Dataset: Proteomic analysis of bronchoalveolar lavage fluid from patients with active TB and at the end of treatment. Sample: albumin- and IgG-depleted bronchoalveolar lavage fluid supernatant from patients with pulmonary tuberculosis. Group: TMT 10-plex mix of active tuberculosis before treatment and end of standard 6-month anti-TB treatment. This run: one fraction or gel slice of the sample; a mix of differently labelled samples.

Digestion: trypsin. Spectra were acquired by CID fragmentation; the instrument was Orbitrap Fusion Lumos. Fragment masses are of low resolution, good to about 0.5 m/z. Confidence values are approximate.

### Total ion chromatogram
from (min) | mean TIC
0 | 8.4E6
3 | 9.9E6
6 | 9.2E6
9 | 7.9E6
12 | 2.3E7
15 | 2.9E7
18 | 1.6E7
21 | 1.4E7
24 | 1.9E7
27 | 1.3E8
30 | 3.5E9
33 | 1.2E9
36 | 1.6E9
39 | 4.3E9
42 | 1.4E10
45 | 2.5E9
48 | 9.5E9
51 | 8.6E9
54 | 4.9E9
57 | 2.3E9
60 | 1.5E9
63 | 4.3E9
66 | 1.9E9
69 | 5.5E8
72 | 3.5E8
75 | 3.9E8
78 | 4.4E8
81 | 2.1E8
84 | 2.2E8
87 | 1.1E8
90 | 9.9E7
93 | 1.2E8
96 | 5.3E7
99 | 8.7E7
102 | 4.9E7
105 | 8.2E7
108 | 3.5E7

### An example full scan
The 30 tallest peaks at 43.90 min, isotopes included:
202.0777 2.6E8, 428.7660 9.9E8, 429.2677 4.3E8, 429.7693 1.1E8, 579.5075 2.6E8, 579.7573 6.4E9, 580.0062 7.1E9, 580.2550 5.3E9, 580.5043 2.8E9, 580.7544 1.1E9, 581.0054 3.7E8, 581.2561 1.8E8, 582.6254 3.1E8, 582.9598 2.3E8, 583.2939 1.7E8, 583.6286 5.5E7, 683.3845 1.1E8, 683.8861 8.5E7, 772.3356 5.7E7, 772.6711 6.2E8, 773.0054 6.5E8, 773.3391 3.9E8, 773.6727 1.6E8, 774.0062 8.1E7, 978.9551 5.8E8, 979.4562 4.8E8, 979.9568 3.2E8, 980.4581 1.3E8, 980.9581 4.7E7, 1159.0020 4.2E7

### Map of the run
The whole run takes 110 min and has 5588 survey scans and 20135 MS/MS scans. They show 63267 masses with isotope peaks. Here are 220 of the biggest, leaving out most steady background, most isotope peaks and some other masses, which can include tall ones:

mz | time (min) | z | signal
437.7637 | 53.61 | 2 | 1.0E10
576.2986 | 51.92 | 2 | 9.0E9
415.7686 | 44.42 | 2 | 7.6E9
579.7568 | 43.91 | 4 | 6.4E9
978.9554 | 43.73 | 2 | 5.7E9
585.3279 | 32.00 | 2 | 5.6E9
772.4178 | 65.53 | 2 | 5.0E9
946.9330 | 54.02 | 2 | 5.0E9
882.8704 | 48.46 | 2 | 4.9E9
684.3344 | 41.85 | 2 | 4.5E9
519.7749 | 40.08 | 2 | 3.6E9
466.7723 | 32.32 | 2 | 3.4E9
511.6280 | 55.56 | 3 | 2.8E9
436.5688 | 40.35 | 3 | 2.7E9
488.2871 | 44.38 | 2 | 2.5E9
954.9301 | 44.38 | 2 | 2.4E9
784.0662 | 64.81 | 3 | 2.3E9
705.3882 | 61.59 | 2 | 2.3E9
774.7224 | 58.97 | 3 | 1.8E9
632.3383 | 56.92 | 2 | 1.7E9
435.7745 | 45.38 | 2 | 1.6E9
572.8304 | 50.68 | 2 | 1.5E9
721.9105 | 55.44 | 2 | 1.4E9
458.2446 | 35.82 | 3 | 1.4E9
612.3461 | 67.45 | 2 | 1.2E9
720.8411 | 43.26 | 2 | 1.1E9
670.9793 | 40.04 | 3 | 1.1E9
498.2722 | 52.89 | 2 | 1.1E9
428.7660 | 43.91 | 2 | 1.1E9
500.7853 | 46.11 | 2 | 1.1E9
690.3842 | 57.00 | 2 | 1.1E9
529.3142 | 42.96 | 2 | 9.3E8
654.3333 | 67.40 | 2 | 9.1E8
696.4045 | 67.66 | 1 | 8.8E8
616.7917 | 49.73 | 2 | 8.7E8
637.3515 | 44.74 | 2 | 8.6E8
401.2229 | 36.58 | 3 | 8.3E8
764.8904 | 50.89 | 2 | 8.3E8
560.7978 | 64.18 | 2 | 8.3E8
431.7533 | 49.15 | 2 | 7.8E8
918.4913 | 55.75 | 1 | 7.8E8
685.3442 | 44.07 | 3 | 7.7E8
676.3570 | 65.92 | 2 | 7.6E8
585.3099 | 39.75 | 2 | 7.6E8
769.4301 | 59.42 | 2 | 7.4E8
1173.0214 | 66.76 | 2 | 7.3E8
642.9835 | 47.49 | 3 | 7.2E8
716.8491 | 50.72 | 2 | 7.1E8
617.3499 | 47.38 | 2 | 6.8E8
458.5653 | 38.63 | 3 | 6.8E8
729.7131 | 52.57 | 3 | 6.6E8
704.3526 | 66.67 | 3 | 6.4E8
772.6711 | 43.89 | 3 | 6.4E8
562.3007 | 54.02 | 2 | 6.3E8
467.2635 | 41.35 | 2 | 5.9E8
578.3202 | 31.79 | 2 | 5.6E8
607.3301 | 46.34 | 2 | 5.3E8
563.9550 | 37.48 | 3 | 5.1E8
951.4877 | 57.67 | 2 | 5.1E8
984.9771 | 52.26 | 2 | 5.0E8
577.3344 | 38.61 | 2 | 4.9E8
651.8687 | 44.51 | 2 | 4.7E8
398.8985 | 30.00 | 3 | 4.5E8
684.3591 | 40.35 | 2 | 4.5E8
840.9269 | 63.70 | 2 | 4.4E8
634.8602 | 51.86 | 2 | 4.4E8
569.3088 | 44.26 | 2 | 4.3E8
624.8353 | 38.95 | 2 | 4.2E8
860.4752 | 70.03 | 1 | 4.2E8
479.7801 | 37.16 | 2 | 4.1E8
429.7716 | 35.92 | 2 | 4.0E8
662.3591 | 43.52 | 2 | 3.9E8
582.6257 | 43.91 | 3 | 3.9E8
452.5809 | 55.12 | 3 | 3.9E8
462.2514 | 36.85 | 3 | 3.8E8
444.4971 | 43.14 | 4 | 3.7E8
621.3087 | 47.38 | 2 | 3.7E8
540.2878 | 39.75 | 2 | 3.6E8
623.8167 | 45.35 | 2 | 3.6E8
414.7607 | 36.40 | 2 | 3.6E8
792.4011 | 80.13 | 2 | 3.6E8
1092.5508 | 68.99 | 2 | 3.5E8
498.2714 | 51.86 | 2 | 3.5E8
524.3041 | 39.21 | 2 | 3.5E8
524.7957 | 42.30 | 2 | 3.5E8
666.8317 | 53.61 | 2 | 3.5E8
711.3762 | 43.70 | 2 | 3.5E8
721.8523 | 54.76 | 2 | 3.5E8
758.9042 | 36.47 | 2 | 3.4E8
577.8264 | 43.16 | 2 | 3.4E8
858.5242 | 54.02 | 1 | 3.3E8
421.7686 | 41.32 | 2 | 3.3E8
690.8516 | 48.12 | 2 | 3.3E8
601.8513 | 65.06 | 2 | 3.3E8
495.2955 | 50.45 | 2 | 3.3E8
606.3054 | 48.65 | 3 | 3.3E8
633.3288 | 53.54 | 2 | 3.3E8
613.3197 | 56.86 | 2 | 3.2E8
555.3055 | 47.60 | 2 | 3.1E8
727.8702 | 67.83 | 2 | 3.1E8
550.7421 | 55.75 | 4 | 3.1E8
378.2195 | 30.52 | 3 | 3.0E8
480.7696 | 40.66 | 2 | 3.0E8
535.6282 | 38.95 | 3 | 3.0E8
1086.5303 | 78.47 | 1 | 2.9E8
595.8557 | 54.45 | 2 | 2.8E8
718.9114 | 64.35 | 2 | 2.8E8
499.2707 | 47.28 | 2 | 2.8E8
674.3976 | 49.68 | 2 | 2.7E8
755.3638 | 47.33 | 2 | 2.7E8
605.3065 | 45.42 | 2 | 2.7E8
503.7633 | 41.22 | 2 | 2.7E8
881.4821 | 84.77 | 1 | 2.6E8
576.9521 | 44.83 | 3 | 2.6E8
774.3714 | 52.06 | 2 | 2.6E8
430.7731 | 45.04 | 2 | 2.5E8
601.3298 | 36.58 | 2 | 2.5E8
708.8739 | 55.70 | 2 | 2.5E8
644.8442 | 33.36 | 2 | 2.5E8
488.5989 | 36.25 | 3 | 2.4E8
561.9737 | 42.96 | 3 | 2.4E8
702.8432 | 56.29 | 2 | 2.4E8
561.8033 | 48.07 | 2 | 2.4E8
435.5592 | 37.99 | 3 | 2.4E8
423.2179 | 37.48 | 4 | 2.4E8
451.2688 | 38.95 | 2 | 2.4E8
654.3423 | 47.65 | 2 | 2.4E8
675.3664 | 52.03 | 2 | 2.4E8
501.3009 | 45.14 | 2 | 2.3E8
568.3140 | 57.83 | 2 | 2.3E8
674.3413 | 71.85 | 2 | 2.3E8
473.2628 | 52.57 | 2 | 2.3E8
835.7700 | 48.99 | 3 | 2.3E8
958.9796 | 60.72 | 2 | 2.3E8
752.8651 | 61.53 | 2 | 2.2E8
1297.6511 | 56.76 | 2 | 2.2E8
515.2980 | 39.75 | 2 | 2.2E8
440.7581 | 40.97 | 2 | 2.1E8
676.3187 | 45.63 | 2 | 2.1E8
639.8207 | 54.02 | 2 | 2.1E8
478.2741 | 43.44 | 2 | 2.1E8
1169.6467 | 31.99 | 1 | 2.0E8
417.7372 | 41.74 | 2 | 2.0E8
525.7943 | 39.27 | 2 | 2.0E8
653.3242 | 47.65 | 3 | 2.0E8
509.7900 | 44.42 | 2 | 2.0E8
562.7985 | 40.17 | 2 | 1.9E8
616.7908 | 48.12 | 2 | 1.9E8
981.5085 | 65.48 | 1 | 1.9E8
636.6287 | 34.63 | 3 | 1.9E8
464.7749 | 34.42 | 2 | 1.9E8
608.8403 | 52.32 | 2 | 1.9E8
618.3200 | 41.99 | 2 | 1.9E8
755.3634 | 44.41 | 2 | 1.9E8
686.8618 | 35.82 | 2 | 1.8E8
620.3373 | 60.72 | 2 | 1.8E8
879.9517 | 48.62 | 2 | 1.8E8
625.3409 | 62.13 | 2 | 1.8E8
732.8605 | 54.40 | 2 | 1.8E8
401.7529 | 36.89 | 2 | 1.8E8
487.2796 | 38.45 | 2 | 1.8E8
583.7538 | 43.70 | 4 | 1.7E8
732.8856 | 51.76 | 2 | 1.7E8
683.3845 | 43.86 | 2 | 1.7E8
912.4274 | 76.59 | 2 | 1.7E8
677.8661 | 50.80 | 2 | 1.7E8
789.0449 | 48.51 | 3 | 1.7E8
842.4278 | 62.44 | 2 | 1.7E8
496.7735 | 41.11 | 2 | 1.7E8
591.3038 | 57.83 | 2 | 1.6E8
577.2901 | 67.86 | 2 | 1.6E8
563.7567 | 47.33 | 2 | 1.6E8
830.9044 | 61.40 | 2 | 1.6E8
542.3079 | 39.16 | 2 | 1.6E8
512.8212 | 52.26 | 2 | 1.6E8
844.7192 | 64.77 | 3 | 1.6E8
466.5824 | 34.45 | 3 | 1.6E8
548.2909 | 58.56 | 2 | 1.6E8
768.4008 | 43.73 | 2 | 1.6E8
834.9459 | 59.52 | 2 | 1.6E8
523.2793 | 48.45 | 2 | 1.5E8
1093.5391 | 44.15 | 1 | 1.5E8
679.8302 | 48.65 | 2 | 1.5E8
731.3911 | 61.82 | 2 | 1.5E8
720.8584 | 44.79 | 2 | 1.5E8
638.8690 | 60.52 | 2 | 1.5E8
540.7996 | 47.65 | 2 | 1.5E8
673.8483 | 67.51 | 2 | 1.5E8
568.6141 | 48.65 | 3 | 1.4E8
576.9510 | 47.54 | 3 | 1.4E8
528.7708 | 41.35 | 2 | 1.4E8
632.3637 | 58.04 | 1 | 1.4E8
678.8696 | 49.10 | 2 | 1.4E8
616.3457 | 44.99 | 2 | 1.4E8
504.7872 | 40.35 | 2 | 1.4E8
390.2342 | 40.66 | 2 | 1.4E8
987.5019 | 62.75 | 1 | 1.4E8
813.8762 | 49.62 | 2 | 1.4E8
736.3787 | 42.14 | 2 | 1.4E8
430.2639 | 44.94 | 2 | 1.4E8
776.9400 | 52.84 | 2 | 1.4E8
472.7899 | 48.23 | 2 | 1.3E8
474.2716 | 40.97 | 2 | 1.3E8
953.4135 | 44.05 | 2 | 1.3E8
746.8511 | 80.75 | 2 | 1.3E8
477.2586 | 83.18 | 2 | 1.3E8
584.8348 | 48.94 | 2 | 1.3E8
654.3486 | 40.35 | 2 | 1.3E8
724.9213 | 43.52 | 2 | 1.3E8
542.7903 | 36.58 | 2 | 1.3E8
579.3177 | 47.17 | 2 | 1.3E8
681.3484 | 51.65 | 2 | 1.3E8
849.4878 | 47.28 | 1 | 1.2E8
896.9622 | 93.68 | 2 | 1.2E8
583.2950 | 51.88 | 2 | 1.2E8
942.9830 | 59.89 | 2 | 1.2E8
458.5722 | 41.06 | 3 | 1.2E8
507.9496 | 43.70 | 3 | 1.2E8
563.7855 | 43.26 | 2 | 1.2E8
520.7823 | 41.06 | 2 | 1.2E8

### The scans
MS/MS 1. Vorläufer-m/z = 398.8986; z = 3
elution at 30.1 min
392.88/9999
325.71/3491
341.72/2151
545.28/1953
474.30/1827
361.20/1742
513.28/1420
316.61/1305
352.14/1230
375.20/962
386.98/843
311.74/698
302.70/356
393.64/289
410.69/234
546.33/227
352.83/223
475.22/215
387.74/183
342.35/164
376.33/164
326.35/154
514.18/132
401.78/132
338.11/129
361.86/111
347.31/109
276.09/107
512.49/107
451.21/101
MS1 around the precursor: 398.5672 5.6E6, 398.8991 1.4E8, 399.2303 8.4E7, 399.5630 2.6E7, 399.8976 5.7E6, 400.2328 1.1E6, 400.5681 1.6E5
Hits:
#1 [TMT6plex]-APN[Deamidated]HAVVTR - 0.90
Matched peaks:
y3	375.20
y4	474.30
y5	545.28
y6++	341.72
b3	513.28
b4++	325.71
b5++	361.20
b6++	410.69
b4-H2O++	316.61
b5-H2O++	352.14
p-H2O+++	392.88
y3 isotope	376.33
y4 isotope	475.22
b3 isotope	514.18
y5 isotope	546.33

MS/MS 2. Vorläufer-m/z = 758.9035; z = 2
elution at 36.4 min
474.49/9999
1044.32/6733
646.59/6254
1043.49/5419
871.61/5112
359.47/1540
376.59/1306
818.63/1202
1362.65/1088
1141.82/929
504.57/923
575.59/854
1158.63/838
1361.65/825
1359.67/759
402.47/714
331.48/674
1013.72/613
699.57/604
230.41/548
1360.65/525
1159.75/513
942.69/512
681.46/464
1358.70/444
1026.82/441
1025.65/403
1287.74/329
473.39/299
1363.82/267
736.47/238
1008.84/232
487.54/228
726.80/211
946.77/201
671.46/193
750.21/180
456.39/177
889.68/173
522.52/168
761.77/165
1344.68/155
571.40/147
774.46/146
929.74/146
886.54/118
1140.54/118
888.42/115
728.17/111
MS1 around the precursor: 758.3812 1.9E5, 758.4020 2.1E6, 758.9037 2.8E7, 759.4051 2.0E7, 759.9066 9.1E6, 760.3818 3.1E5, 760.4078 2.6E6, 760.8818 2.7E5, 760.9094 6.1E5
Hits:
#1 [TMT6plex]-EDPQGDAAQK[TMT6plex] - 0.99
Matched peaks:
y1	376.59
y2	504.57
y3	575.59
y4	646.59
y6	818.63
y7	946.77
y9	1158.63
b1	359.47
b2	474.49
b4	699.57
b6	871.61
b7	942.69
b8	1013.72
y2-NH3	487.54
y7-NH3	929.74
y8-H2O	1025.65
y8-NH3	1026.82
b2-H2O	456.39
b4-H2O	681.46
a1	331.48
b9 or y9-NH3	1141.82
y9 isotope	1159.75

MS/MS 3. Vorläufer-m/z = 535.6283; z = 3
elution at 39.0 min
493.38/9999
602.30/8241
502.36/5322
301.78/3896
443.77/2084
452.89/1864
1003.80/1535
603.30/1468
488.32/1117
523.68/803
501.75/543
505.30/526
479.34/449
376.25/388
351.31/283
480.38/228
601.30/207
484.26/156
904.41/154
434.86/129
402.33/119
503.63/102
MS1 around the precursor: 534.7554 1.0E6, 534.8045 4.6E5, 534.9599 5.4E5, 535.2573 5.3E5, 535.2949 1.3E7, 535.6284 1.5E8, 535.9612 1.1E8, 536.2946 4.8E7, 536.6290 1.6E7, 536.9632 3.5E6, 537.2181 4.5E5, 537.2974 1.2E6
Hits:
#1 [TMT6plex]-HYEGSTVPEK[TMT6plex] - 0.99
Matched peaks:
y1	376.25
y2	505.30
y3	602.30
y3++	301.78
y4++	351.31
b6	904.41
b6++	452.89
y2-NH3	488.32
b6-H2O++	443.77
b7-H2O++	493.38
b7++ or a2	502.36
y3 isotope	603.30

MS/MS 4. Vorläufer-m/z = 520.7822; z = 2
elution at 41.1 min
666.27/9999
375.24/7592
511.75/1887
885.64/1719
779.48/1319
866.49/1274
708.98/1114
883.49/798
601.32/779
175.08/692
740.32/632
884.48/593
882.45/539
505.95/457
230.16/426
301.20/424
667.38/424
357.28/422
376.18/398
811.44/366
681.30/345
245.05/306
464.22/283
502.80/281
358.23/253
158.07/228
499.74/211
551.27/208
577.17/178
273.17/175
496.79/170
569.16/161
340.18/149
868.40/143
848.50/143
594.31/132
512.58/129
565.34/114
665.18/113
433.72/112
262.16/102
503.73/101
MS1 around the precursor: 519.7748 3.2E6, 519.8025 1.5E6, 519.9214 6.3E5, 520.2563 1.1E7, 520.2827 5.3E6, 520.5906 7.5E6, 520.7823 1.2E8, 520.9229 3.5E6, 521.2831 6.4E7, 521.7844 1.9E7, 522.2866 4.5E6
Hits:
#1 [TMT6plex]-AYSDLSR - 0.99
Matched peaks:
y1	175.08
y2	262.16
y3	375.24
y6	740.32
b1	301.20
b2	464.22
b3	551.27
b4	666.27
b5	779.48
b6	866.49
y1-NH3	158.07
y2-NH3	245.05
y3-H2O	357.28
a1	273.17
p-H2O++	511.75
y3 isotope	376.18
b4 isotope	667.38

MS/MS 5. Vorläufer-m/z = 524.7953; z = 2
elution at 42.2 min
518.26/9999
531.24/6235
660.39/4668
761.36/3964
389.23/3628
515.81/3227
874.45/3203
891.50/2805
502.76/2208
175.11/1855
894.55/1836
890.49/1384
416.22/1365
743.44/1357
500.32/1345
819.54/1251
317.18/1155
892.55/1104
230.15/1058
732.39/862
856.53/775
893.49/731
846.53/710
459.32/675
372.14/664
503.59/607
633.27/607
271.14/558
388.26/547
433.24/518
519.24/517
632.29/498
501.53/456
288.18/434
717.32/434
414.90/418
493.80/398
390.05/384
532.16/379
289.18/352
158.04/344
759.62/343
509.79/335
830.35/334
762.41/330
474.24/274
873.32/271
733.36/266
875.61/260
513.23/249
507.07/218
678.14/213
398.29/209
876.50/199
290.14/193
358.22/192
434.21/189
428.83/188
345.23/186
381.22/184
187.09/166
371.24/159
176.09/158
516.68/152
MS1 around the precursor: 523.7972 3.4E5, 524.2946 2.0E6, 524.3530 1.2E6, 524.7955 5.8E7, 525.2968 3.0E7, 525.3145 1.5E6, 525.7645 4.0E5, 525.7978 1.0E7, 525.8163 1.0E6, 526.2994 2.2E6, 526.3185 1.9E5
Hits:
#1 [TMT6plex]-SVDETLR - 0.99
Matched peaks:
y1	175.11
y2	288.18
y3	389.23
y4	518.26
y5	633.27
y6	732.39
b1	317.18
b2	416.22
b3	531.24
b4	660.39
b5	761.36
b6	874.45
y1-NH3	158.04
y2-NH3	271.14
y3-NH3	372.14
y4-H2O	500.32
b2-H2O	398.29
b3-H2O	513.23
b5-H2O	743.44
b6-H2O	856.53
a2	388.26
a4	632.29
p-H2O++	515.81
y3 isotope	390.05
y4 isotope	519.24
b3 isotope	532.16
b5 isotope	762.41
b6 isotope	875.61

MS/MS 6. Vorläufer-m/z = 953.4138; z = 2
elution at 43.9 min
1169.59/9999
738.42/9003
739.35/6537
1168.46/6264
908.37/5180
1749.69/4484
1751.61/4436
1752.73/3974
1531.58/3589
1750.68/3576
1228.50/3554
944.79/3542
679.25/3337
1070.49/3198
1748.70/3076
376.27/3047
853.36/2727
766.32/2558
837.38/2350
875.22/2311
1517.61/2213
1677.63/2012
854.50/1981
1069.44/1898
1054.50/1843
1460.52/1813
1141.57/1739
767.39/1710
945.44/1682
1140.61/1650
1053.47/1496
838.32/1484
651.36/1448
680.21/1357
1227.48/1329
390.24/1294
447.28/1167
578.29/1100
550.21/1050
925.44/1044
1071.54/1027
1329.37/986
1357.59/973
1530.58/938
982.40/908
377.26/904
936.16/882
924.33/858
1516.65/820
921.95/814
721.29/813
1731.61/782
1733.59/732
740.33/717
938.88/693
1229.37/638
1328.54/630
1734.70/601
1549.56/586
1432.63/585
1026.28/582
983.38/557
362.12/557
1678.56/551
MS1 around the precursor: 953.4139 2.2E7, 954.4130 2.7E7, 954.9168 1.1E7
Hits:
#1 [TMT6plex]-C[Carbamidomethyl]C[Carbamidomethyl]ESASEDC[Carbamidomethyl]MAK[TMT6plex] - 0.99
Matched peaks:
y1	376.27
y2	447.28
y3	578.29
y4	738.42
y5	853.36
y6	982.40
y7	1069.44
y8	1140.61
y9	1227.48
y11	1516.65
b1	390.24
b2	550.21
b3	679.25
b4	766.32
b5	837.38
b6	924.33
b7	1053.47
b8	1168.46
b9	1328.54
b11	1530.58
y4-NH3	721.29
a1	362.12
a3	651.36
p-H2O++	944.79
y1 isotope	377.26
b3 isotope	680.21
b5 isotope	838.32
y6 isotope	983.38

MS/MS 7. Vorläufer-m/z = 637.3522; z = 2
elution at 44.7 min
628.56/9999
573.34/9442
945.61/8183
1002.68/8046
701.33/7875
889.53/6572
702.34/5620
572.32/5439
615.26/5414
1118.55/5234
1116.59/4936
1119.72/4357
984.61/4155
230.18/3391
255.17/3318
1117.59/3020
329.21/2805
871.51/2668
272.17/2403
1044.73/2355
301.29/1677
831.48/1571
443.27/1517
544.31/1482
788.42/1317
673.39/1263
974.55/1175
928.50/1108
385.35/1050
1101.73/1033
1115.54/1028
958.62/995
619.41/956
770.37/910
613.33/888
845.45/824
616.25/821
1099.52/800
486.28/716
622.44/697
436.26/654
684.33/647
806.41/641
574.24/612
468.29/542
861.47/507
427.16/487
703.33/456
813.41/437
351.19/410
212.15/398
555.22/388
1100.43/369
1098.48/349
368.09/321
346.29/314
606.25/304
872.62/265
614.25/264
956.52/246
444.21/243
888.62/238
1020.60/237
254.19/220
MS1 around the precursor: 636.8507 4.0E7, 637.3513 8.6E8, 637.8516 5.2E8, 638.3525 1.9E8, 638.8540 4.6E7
Hits:
#1 [TMT6plex]-VNEESTIPR - 0.99
Matched peaks:
y2	272.17
y3	385.35
y4	486.28
y5	573.34
y6	702.34
y7	831.48
y8	945.61
b1	329.21
b2	443.27
b3	572.32
b4	701.33
b5	788.42
b6	889.53
b7	1002.68
b8	1099.52
y2-H2O	254.19
y2-NH3	255.17
y4-H2O	468.29
y7-H2O	813.41
y8-NH3	928.50
b5-H2O	770.37
b6-H2O	871.51
a1	301.29
a3	544.31
a4	673.39
a6	861.47
a7	974.55
p-H2O++	628.56
b2 isotope	444.21
y5 isotope	574.24
y6 isotope	703.33
b6-H2O isotope	872.62
b8 isotope	1100.43

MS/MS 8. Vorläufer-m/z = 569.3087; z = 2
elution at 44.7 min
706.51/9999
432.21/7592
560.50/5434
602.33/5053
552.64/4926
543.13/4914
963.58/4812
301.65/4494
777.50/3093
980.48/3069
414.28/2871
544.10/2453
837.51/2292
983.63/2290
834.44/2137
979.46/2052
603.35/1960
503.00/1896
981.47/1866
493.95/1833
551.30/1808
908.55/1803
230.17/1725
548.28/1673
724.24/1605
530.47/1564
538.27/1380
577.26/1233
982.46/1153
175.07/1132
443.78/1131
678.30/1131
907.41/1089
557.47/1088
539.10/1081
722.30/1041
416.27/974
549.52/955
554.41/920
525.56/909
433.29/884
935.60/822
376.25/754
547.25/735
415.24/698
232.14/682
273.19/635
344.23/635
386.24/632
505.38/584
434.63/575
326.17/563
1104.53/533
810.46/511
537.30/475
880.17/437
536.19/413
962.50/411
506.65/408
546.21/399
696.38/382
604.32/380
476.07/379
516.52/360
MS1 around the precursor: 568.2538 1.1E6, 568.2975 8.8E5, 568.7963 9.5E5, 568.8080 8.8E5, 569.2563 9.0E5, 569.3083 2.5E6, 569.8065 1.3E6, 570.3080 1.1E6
Hits:
#1 [TMT6plex]-ALYEAGER - 0.99
Matched peaks:
y1	175.07
y4	432.21
y6	724.24
y7	837.51
b2	414.28
b3	577.26
b4	706.51
b5	777.50
b6	834.44
b7	963.58
y3-NH3	344.23
a1	273.19
a2	386.24
a7	935.60
p-H2O++	560.50
y4 isotope	433.29

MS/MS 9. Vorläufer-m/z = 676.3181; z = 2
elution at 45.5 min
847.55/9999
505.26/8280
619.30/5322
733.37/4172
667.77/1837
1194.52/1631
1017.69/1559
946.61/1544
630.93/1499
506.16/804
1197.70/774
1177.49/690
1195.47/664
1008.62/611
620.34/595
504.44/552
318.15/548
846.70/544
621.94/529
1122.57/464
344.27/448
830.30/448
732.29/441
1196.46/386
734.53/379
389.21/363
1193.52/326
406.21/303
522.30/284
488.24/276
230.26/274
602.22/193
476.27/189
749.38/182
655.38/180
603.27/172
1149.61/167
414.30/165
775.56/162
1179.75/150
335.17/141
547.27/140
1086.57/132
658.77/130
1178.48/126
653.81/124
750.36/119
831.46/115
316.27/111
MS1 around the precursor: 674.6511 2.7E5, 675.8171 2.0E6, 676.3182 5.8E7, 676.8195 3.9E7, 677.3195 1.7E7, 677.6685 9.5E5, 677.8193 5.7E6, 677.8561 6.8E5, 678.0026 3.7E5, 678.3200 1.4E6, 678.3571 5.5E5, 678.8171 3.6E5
Hits:
#1 [TMT6plex]-NC[Carbamidomethyl]DLDVAC[Carbamidomethyl]R - 0.99
Matched peaks:
y2	335.17
y3	406.21
y4	505.26
y6	733.37
y8	1008.62
b1	344.27
b2	504.44
b3	619.30
b4	732.29
b5	847.55
b6	946.61
b7	1017.69
b8	1177.49
y2-NH3	318.15
y3-NH3	389.21
y4-NH3	488.24
y4 isotope	506.16
y6 isotope	734.53
b8 isotope	1178.48

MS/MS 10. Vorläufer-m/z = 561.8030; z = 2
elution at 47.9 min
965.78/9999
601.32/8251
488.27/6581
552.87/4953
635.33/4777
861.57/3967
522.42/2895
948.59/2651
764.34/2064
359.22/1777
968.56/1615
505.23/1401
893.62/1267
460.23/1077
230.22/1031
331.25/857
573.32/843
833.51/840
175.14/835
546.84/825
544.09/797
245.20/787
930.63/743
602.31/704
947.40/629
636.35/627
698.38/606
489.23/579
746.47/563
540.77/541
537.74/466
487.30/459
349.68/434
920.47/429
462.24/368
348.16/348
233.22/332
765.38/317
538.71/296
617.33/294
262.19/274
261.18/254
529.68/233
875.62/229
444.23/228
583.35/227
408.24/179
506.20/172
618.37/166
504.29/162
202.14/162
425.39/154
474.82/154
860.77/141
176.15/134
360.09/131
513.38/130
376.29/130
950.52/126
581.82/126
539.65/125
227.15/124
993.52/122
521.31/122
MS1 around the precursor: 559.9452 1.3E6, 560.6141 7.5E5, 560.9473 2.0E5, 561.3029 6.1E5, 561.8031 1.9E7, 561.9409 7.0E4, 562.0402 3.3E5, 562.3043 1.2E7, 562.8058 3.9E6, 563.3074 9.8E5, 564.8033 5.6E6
Hits:
#1 [TMT6plex]-EELPYSR - 0.99
Matched peaks:
y1	175.14
y2	262.19
y4	522.42
y5	635.33
y6	764.34
b1	359.22
b2	488.27
b3	601.32
b4	698.38
b5	861.57
b6	948.59
y2-NH3	245.20
y4-NH3	505.23
y5-H2O	617.33
y6-H2O	746.47
b3-H2O	583.35
b6-H2O	930.63
a1	331.25
a2	460.23
a3	573.32
a5	833.51
a6	920.47
p-H2O++	552.87
b1 isotope	360.09
b2 isotope	489.23
y4-NH3 isotope	506.20
b3 isotope	602.31
y5 isotope	636.35
y6 isotope	765.38

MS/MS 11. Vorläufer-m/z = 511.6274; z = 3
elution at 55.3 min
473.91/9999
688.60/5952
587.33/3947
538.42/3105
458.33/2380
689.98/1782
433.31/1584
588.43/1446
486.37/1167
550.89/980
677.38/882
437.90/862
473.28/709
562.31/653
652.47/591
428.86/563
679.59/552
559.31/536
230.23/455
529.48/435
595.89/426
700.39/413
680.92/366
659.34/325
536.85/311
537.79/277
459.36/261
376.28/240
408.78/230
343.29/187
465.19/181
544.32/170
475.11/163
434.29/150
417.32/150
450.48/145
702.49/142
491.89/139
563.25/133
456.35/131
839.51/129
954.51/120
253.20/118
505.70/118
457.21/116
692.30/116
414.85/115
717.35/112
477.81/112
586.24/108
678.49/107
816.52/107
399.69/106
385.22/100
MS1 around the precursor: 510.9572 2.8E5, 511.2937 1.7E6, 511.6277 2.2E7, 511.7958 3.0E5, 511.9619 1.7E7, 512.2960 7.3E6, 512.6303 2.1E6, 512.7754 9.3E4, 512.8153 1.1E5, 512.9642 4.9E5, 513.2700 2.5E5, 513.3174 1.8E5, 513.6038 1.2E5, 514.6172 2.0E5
Hits:
#1 [TMT6plex]-LDELRDEGK[TMT6plex] - 0.99
Matched peaks:
y1	376.28
y2	433.31
y3	562.31
y4	677.38
y6++	473.91
y7++	538.42
y8++	595.89
b2	458.33
b3	587.33
b4	700.39
b5++	428.86
b6++	486.37
b7++	550.89
y4-H2O	659.34
y7-H2O++	529.48
a3	559.31
y2 isotope	434.29
b2 isotope	459.36
y3 isotope	563.25
b3 isotope	588.43
y4 isotope	678.49

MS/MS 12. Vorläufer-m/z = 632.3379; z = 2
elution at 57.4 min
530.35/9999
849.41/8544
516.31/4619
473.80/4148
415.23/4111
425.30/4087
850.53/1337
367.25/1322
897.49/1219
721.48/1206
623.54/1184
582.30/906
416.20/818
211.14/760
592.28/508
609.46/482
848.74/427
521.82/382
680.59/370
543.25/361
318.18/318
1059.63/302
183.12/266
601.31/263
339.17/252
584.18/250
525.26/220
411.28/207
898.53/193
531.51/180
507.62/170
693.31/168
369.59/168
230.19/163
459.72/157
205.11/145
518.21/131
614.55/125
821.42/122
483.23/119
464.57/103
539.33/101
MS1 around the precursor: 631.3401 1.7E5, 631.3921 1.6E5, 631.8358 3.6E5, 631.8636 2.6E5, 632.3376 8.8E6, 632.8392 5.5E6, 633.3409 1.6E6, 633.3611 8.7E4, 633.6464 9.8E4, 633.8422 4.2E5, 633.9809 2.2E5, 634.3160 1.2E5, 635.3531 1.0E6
Hits:
#1 [TMT6plex]-HPQEQPLW - 0.99
Matched peaks:
y1	205.11
y2	318.18
y3	415.23
y4	543.25
y7	897.49
b1	367.25
b3	592.28
b4	721.48
b5	849.41
b5++	425.30
b6++	473.80
b7	1059.63
b7++	530.35
y4-H2O	525.26
a1	339.17
p-H2O++	623.54
y3 isotope	416.20
b5 isotope	850.53
y7 isotope	898.53

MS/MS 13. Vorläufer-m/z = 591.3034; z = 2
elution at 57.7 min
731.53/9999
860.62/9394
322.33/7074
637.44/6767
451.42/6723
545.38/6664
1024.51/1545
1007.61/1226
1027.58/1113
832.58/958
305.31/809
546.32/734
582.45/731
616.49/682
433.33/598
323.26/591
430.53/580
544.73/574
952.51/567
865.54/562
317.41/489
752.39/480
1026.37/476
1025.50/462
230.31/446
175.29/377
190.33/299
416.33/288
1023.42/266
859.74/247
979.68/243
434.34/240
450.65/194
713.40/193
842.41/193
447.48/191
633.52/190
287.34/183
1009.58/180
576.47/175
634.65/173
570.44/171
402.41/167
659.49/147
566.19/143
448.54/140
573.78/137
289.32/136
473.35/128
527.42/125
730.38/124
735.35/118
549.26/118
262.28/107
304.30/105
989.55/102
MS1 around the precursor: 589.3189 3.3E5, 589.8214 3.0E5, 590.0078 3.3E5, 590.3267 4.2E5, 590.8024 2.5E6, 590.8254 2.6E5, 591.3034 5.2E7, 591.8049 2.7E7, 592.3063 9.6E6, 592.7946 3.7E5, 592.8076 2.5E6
Hits:
#1 [TMT6plex]-SLDADEFR - 0.99
Matched peaks:
y1	175.29
y2	322.33
y3	451.42
y5	637.44
y6	752.39
y7	865.54
b1	317.41
b2	430.53
b3	545.38
b4	616.49
b5	731.53
b6	860.62
b7	1007.61
y2-NH3	305.31
a6	832.58
a7	979.68
p-H2O++	582.45
b3 isotope	546.32

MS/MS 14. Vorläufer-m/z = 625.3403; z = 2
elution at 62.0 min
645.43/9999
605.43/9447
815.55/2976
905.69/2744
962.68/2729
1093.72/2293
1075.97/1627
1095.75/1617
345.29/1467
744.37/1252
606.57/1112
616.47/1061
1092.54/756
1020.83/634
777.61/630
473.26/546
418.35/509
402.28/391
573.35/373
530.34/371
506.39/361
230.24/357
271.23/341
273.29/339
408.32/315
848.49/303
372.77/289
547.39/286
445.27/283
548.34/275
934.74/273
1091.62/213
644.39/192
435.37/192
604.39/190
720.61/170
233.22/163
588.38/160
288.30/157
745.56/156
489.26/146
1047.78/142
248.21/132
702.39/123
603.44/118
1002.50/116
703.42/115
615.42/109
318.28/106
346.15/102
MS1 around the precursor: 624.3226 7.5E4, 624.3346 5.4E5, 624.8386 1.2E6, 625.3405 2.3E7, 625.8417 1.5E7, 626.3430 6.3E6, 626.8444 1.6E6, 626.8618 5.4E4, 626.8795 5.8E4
Hits:
#1 [TMT6plex]-DGAGDVAFIR - 0.99
Matched peaks:
y2	288.30
y3	435.37
y4	506.39
y5	605.43
y7	777.61
y8	848.49
y9	905.69
b1	345.29
b2	402.28
b3	473.26
b4	530.34
b5	645.43
b6	744.37
b7	815.55
b8	962.68
y2-NH3	271.23
y3-NH3	418.35
a3	445.27
p-H2O++	616.47
y5 isotope	606.57
b6 isotope	745.56

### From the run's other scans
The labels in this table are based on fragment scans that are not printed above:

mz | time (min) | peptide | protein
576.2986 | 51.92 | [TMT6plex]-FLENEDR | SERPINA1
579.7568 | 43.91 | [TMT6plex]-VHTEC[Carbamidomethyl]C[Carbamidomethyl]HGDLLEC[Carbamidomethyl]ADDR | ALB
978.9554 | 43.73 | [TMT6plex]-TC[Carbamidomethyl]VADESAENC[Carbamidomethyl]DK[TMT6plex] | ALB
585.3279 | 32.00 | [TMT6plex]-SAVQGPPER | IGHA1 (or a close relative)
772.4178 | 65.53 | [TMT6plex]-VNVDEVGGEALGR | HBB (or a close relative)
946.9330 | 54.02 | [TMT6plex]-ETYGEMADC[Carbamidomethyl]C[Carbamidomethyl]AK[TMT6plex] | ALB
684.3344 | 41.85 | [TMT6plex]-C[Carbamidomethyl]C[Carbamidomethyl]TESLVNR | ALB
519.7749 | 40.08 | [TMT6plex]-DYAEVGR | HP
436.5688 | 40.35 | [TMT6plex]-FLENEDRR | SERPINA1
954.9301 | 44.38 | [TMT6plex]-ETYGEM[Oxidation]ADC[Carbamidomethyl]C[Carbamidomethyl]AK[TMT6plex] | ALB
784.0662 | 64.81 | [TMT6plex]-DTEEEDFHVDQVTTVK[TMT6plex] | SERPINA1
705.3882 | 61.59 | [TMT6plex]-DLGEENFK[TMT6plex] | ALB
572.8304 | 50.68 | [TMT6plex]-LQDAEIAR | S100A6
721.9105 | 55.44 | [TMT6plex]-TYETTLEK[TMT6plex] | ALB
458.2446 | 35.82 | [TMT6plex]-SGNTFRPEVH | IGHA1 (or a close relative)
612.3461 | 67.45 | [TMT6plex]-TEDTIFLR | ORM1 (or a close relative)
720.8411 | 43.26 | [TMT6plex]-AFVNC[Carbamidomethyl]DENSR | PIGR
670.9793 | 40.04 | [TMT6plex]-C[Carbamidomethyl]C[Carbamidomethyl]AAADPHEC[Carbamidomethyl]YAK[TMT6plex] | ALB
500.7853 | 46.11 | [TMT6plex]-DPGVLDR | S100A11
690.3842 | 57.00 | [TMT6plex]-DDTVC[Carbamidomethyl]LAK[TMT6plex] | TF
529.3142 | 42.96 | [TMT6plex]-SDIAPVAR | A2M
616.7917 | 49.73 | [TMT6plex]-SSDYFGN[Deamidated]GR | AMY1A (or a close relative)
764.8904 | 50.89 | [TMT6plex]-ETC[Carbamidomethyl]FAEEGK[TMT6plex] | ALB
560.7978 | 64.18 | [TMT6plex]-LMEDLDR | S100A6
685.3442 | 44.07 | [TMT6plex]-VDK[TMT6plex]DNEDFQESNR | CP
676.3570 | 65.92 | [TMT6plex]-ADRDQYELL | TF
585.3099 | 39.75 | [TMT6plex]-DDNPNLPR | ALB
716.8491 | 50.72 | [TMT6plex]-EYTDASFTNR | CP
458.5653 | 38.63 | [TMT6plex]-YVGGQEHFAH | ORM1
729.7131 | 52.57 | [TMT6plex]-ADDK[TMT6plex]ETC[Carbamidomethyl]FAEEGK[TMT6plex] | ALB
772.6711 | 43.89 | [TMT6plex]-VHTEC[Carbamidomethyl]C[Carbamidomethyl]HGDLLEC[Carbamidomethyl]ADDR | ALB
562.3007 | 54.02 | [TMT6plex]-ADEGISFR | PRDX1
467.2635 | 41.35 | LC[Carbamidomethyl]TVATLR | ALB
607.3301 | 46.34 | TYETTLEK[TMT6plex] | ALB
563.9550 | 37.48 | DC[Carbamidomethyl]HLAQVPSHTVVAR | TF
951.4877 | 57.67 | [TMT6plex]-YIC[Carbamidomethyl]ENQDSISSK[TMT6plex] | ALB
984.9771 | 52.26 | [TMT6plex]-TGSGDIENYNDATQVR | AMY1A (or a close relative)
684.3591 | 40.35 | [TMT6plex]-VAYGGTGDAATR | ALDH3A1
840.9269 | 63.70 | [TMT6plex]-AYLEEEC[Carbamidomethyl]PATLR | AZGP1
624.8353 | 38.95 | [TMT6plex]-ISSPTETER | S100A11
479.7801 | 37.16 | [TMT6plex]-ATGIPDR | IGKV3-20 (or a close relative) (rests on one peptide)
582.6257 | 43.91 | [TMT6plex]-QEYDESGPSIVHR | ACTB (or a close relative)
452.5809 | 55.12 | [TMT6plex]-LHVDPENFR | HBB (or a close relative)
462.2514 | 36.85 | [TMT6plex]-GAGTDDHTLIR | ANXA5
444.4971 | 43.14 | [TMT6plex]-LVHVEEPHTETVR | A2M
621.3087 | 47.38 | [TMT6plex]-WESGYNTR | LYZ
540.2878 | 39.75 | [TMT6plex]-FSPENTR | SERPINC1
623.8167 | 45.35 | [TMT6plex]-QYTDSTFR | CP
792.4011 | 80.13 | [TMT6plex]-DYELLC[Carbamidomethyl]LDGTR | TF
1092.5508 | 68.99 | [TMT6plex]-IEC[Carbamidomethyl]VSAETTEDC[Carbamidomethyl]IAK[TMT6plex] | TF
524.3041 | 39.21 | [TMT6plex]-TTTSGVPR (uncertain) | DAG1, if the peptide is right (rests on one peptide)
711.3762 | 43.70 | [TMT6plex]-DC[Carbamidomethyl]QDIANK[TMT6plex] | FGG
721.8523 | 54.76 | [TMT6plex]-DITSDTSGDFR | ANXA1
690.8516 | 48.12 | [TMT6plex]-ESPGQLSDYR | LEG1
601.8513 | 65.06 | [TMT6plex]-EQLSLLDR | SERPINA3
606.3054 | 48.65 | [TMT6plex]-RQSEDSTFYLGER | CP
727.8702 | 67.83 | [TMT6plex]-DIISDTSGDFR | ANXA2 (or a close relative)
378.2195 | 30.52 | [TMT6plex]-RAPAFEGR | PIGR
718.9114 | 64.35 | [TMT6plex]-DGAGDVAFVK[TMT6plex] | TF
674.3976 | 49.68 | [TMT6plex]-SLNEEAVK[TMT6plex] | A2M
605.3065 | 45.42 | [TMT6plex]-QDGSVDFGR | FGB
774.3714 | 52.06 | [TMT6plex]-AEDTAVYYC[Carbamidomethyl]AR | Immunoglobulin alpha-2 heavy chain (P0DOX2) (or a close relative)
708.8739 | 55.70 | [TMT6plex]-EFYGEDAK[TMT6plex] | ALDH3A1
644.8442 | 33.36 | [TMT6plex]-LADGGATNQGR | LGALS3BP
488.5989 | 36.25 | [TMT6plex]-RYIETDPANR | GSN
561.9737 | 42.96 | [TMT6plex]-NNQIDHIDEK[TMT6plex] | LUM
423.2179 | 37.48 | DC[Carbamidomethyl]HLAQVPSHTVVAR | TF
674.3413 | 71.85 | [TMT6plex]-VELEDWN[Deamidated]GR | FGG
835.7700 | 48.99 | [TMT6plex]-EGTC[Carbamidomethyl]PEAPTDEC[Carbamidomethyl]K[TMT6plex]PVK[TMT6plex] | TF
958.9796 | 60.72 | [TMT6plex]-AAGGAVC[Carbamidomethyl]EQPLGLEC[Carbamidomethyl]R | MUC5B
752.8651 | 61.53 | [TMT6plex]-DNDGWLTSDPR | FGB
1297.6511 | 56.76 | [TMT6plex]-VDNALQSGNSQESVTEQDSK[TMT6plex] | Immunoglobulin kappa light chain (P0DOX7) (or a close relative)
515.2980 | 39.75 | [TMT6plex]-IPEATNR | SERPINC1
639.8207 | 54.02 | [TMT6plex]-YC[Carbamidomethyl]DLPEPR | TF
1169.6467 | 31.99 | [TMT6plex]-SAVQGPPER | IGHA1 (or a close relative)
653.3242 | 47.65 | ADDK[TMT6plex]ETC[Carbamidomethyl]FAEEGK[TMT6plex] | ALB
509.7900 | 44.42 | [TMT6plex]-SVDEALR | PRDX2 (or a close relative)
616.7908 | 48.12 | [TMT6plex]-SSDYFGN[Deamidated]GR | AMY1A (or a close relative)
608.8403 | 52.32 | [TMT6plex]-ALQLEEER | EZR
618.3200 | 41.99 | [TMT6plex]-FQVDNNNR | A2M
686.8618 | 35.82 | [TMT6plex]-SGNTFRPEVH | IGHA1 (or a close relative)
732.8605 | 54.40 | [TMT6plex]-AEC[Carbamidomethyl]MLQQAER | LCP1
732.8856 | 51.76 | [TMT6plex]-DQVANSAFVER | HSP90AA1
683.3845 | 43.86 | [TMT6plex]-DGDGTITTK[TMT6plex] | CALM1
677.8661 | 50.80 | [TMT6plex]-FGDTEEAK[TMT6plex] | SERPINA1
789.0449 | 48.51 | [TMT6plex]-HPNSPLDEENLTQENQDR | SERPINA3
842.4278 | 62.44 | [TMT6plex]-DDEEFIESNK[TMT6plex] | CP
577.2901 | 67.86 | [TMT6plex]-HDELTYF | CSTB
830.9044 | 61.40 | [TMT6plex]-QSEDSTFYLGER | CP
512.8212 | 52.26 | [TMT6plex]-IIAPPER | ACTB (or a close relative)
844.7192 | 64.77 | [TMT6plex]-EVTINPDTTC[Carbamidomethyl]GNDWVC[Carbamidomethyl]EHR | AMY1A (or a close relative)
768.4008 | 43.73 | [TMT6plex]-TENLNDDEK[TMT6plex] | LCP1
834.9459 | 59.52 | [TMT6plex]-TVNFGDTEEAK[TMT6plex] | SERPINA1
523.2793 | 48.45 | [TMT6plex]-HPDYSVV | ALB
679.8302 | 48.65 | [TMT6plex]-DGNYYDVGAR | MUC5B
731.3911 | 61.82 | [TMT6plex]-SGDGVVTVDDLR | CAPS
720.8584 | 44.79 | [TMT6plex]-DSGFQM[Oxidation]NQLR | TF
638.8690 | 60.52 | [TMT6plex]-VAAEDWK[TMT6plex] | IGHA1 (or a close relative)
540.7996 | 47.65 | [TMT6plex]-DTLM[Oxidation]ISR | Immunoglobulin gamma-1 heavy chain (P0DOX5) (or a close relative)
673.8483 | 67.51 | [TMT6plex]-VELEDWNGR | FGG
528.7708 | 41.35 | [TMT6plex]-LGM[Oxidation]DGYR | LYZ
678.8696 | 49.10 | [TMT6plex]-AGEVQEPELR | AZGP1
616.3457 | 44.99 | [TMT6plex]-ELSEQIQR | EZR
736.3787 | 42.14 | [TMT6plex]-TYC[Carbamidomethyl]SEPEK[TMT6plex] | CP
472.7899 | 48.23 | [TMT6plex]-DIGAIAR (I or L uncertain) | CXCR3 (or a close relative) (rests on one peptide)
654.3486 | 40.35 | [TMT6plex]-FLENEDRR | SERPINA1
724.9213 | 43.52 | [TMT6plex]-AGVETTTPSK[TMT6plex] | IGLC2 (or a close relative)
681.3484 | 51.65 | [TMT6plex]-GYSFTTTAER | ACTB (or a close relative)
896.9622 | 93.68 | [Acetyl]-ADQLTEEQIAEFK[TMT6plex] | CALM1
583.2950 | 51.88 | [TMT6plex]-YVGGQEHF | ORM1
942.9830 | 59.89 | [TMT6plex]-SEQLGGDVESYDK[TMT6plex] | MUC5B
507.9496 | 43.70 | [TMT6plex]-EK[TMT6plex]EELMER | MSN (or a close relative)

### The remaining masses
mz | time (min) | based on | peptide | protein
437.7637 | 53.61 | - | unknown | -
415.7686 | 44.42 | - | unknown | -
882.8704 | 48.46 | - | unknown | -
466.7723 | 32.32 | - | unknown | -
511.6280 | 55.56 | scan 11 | [TMT6plex]-LDELRDEGK[TMT6plex] | ALB
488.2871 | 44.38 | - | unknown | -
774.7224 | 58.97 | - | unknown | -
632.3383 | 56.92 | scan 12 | [TMT6plex]-HPQEQPLW | PRR4
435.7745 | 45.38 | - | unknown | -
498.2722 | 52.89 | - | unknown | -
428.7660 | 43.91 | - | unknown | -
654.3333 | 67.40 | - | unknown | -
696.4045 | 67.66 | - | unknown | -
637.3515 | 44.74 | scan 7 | [TMT6plex]-VNEESTIPR | PIGR
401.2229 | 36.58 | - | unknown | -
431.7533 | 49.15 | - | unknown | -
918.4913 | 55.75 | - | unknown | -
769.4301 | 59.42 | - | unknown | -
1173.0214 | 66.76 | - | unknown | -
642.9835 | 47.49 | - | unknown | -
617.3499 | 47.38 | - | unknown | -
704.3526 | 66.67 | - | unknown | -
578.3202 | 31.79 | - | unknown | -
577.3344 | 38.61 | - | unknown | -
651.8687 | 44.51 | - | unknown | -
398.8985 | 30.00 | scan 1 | [TMT6plex]-APN[Deamidated]HAVVTR | TF
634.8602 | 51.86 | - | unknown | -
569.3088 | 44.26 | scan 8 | [TMT6plex]-ALYEAGER | ANXA1
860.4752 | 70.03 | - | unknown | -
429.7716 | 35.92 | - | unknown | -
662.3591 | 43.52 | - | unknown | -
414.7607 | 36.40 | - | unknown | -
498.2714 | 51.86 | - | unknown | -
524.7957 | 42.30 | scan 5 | [TMT6plex]-SVDETLR | PRDX1 (or a close relative)
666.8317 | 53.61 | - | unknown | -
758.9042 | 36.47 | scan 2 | [TMT6plex]-EDPQGDAAQK[TMT6plex] | SERPINA1
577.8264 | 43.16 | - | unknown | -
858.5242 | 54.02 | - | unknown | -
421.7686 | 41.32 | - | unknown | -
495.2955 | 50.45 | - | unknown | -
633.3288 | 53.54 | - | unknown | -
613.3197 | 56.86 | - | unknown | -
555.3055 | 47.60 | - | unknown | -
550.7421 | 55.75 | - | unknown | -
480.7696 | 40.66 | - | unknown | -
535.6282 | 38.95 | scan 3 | [TMT6plex]-HYEGSTVPEK[TMT6plex] | HP
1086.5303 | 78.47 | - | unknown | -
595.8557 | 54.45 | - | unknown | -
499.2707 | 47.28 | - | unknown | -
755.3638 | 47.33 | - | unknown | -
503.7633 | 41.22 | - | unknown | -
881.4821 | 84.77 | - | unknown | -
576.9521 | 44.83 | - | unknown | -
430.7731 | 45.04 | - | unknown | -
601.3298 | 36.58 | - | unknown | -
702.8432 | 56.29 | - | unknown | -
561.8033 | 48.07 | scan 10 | [TMT6plex]-EELPYSR | MUC5B
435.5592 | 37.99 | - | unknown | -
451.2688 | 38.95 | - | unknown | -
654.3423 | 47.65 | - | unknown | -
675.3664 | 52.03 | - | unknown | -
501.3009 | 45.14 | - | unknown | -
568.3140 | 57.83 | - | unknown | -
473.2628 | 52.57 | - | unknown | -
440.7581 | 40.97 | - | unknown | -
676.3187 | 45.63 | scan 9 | [TMT6plex]-NC[Carbamidomethyl]DLDVAC[Carbamidomethyl]R | ALDH3A1
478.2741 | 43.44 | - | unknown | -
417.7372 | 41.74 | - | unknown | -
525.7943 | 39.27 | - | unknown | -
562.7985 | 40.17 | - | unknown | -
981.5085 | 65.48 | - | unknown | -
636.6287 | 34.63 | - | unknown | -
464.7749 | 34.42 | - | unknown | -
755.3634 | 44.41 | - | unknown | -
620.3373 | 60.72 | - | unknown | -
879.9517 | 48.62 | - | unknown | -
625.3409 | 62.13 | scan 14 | [TMT6plex]-DGAGDVAFIR | LTF
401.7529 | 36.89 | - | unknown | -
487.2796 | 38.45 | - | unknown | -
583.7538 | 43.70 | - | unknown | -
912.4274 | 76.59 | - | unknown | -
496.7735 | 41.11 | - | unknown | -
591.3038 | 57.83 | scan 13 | [TMT6plex]-SLDADEFR | CAPS
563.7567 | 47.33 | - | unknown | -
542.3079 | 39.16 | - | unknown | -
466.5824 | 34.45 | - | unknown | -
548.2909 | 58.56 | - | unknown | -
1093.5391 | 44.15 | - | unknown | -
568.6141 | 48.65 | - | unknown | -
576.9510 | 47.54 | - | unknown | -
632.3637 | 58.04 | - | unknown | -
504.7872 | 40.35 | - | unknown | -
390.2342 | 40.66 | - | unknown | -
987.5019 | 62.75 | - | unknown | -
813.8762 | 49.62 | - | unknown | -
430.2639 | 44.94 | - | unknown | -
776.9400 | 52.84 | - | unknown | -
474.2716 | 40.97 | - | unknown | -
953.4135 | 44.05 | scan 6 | [TMT6plex]-C[Carbamidomethyl]C[Carbamidomethyl]ESASEDC[Carbamidomethyl]MAK[TMT6plex] | GC
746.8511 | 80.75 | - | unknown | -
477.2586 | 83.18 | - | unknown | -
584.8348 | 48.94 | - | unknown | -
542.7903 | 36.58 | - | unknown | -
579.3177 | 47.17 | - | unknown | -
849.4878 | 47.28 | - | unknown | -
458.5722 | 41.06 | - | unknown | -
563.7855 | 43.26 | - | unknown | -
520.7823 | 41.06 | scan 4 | [TMT6plex]-AYSDLSR | APCS

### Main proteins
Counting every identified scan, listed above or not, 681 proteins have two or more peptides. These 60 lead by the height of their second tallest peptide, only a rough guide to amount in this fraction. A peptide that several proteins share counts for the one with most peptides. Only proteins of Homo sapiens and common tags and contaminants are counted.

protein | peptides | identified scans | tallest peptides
Albumin (ALB, P02768) | 108 | 308 | 6.4E9 5.7E9 5.0E9
Alpha-1-antitrypsin (SERPINA1, P01009) | 38 | 79 | 9.0E9 2.7E9 2.3E9
Immunoglobulin heavy constant alpha 1 (IGHA1, P01876) | 26 | 62 | 5.6E9 1.4E9 1.5E8
Actin, cytoplasmic 1 (ACTB, P60709) | 19 | 34 | 1.1E9 8.9E8 3.9E8
Polymeric immunoglobulin receptor (PIGR, P01833) | 35 | 56 | 1.1E9 8.6E8 3.0E8
Protein S100-A6 (S100A6, P06703) | 6 | 13 | 1.5E9 8.3E8 4.1E6
Serotransferrin (TF, P02787) | 61 | 139 | 1.1E9 7.6E8 5.1E8
Ceruloplasmin (CP, P00450) | 49 | 73 | 7.7E8 7.1E8 3.6E8
Alpha-1-acid glycoprotein 1 (ORM1, P02763) | 18 | 31 | 1.2E9 6.8E8 1.2E8
Alpha-amylase 1A (AMY1A, P0DUB6) | 22 | 44 | 8.7E8 5.0E8 1.6E8
Protein S100-A11 (S100A11, P31949) | 3 | 5 | 1.1E9 4.2E8 1.6E6
Hemoglobin subunit beta (HBB, P68871) | 11 | 30 | 5.0E9 3.9E8 3.9E7
Alpha-2-macroglobulin (A2M, P01023) | 56 | 83 | 9.3E8 3.7E8 2.7E8
Annexin A1 (ANXA1, P04083) | 8 | 13 | 4.3E8 3.5E8 1.2E8
Peroxiredoxin-1 (PRDX1, Q06830) | 3 | 4 | 6.3E8 3.5E8 1.0E6
Annexin A2 (ANXA2, P07355) | 16 | 25 | 3.8E8 3.1E8 1.6E8
Haptoglobin (HP, P00738) | 23 | 39 | 3.6E9 3.0E8 3.3E7
Vitamin D-binding protein (GC, P02774) | 28 | 41 | 3.3E8 2.7E8 1.3E8
Aldehyde dehydrogenase, dimeric NADP-preferring (ALDH3A1, P30838) | 10 | 14 | 4.5E8 2.5E8 2.1E8
Mucin-5B (MUC5B, Q9HC84) | 69 | 99 | 2.4E8 2.3E8 1.5E8
Fibrinogen gamma chain (FGG, P02679) | 19 | 31 | 3.5E8 2.3E8 2.9E7
Fibrinogen beta chain (FGB, P02675) | 19 | 40 | 2.7E8 2.2E8 8.4E7
Antithrombin-III (SERPINC1, P01008) | 14 | 20 | 3.6E8 2.2E8 7.1E7
Alpha-1-antichymotrypsin (SERPINA3, P01011) | 21 | 33 | 3.3E8 1.7E8 3.4E7
Plastin-2 (LCP1, P13796) | 25 | 47 | 1.8E8 1.6E8 6.8E7
Galectin-3-binding protein (LGALS3BP, Q08380) | 10 | 15 | 2.5E8 1.6E8 3.6E7
Calcyphosin (CAPS, Q13938) | 9 | 15 | 1.6E8 1.5E8 8.9E7
Lysozyme C (LYZ, P61626) | 10 | 20 | 3.7E8 1.4E8 2.2E7
Ezrin (EZR, P15311) | 17 | 19 | 1.9E8 1.4E8 7.6E7
Zinc-alpha-2-glycoprotein (AZGP1, P25311) | 14 | 19 | 4.4E8 1.4E8 5.2E7
Calmodulin-1 (CALM1, P0DP23) | 6 | 17 | 1.7E8 1.2E8 1.1E8
Myeloperoxidase (MPO, P05164) | 12 | 15 | 9.5E7 8.6E7 5.0E7
Moesin (MSN, P26038) | 26 | 35 | 1.2E8 8.2E7 3.9E7
Hemoglobin subunit alpha (HBA1, P69905) | 6 | 20 | 6.8E9 8.1E7 2.4E6
Annexin A5 (ANXA5, P08758) | 14 | 20 | 3.8E8 7.8E7 6.6E7
Isoform 2 of Tropomyosin alpha-3 chain (TPM3, P06753-2) | 12 | 13 | 9.1E7 7.6E7 5.8E7
Heat shock protein HSP 90-alpha (HSP90AA1, P07900) | 24 | 32 | 1.7E8 7.3E7 6.2E7
Keratin, type II cytoskeletal 1 (KRT1, P04264), a common contaminant | 20 | 22 | 8.4E7 7.1E7 3.4E7
Lactotransferrin (LTF, P02788) | 27 | 34 | 1.8E8 7.0E7 3.3E7
IgGFc-binding protein (FCGBP, Q9Y6R7) | 41 | 47 | 8.3E7 6.6E7 5.2E7
Vimentin (VIM, P08670) | 13 | 20 | 7.4E7 6.1E7 3.3E7
Fibrinogen alpha chain (FGA, P02671) | 23 | 32 | 9.3E7 5.9E7 2.4E7
Ribonuclease inhibitor (RNH1, P13489) | 8 | 10 | 1.0E8 5.7E7 2.9E7
Keratin, type I cytoskeletal 10 (KRT10, P13645), a common contaminant | 12 | 13 | 6.3E7 5.4E7 5.2E7
Cathepsin D (CTSD, P07339) | 12 | 17 | 1.1E8 5.1E7 3.0E7
Apolipoprotein A-I (APOA1, P02647) | 11 | 18 | 5.5E7 5.0E7 4.4E7
Mucin-5AC (MUC5AC, P98088) | 38 | 47 | 7.5E7 4.9E7 4.5E7
Immunoglobulin lambda constant 2 (IGLC2, P0DOY2) (or a close relative) | 2 | 4 | 1.3E8 4.8E7
Transaldolase (TALDO1, P37837) | 3 | 3 | 1.0E8 4.7E7 3.7E7
Heat shock protein HSP 90-beta (HSP90AB1, P08238) | 8 | 9 | 1.1E8 4.2E7 5.0E6
Complement factor B (CFB, P00751) | 15 | 20 | 4.8E7 4.1E7 3.0E7
Immunoglobulin heavy constant mu (IGHM, P01871) | 13 | 17 | 7.5E7 4.1E7 2.7E7
Proline-rich protein 4 (PRR4, Q16378) | 6 | 9 | 1.7E9 3.9E7 2.3E6
Tropomyosin alpha-4 chain (TPM4, P67936) | 6 | 6 | 7.6E7 3.9E7 1.8E7
Peroxiredoxin-2 (PRDX2, P32119) | 2 | 2 | 2.0E8 3.9E7
Annexin A4 (ANXA4, P09525) | 11 | 16 | 4.7E7 3.8E7 3.0E7
Clusterin (CLU, P10909) | 10 | 13 | 3.8E7 3.7E7 2.3E7
Immunoglobulin kappa light chain (P0DOX7) (or a close relative) | 17 | 20 | 2.2E8 3.6E7 3.1E7
Thymosin beta-4 (TMSB4X, P62328) | 2 | 3 | 1.1E8 3.6E7
Filamin-A (FLNA, P21333) | 34 | 36 | 5.1E7 3.4E7 3.2E7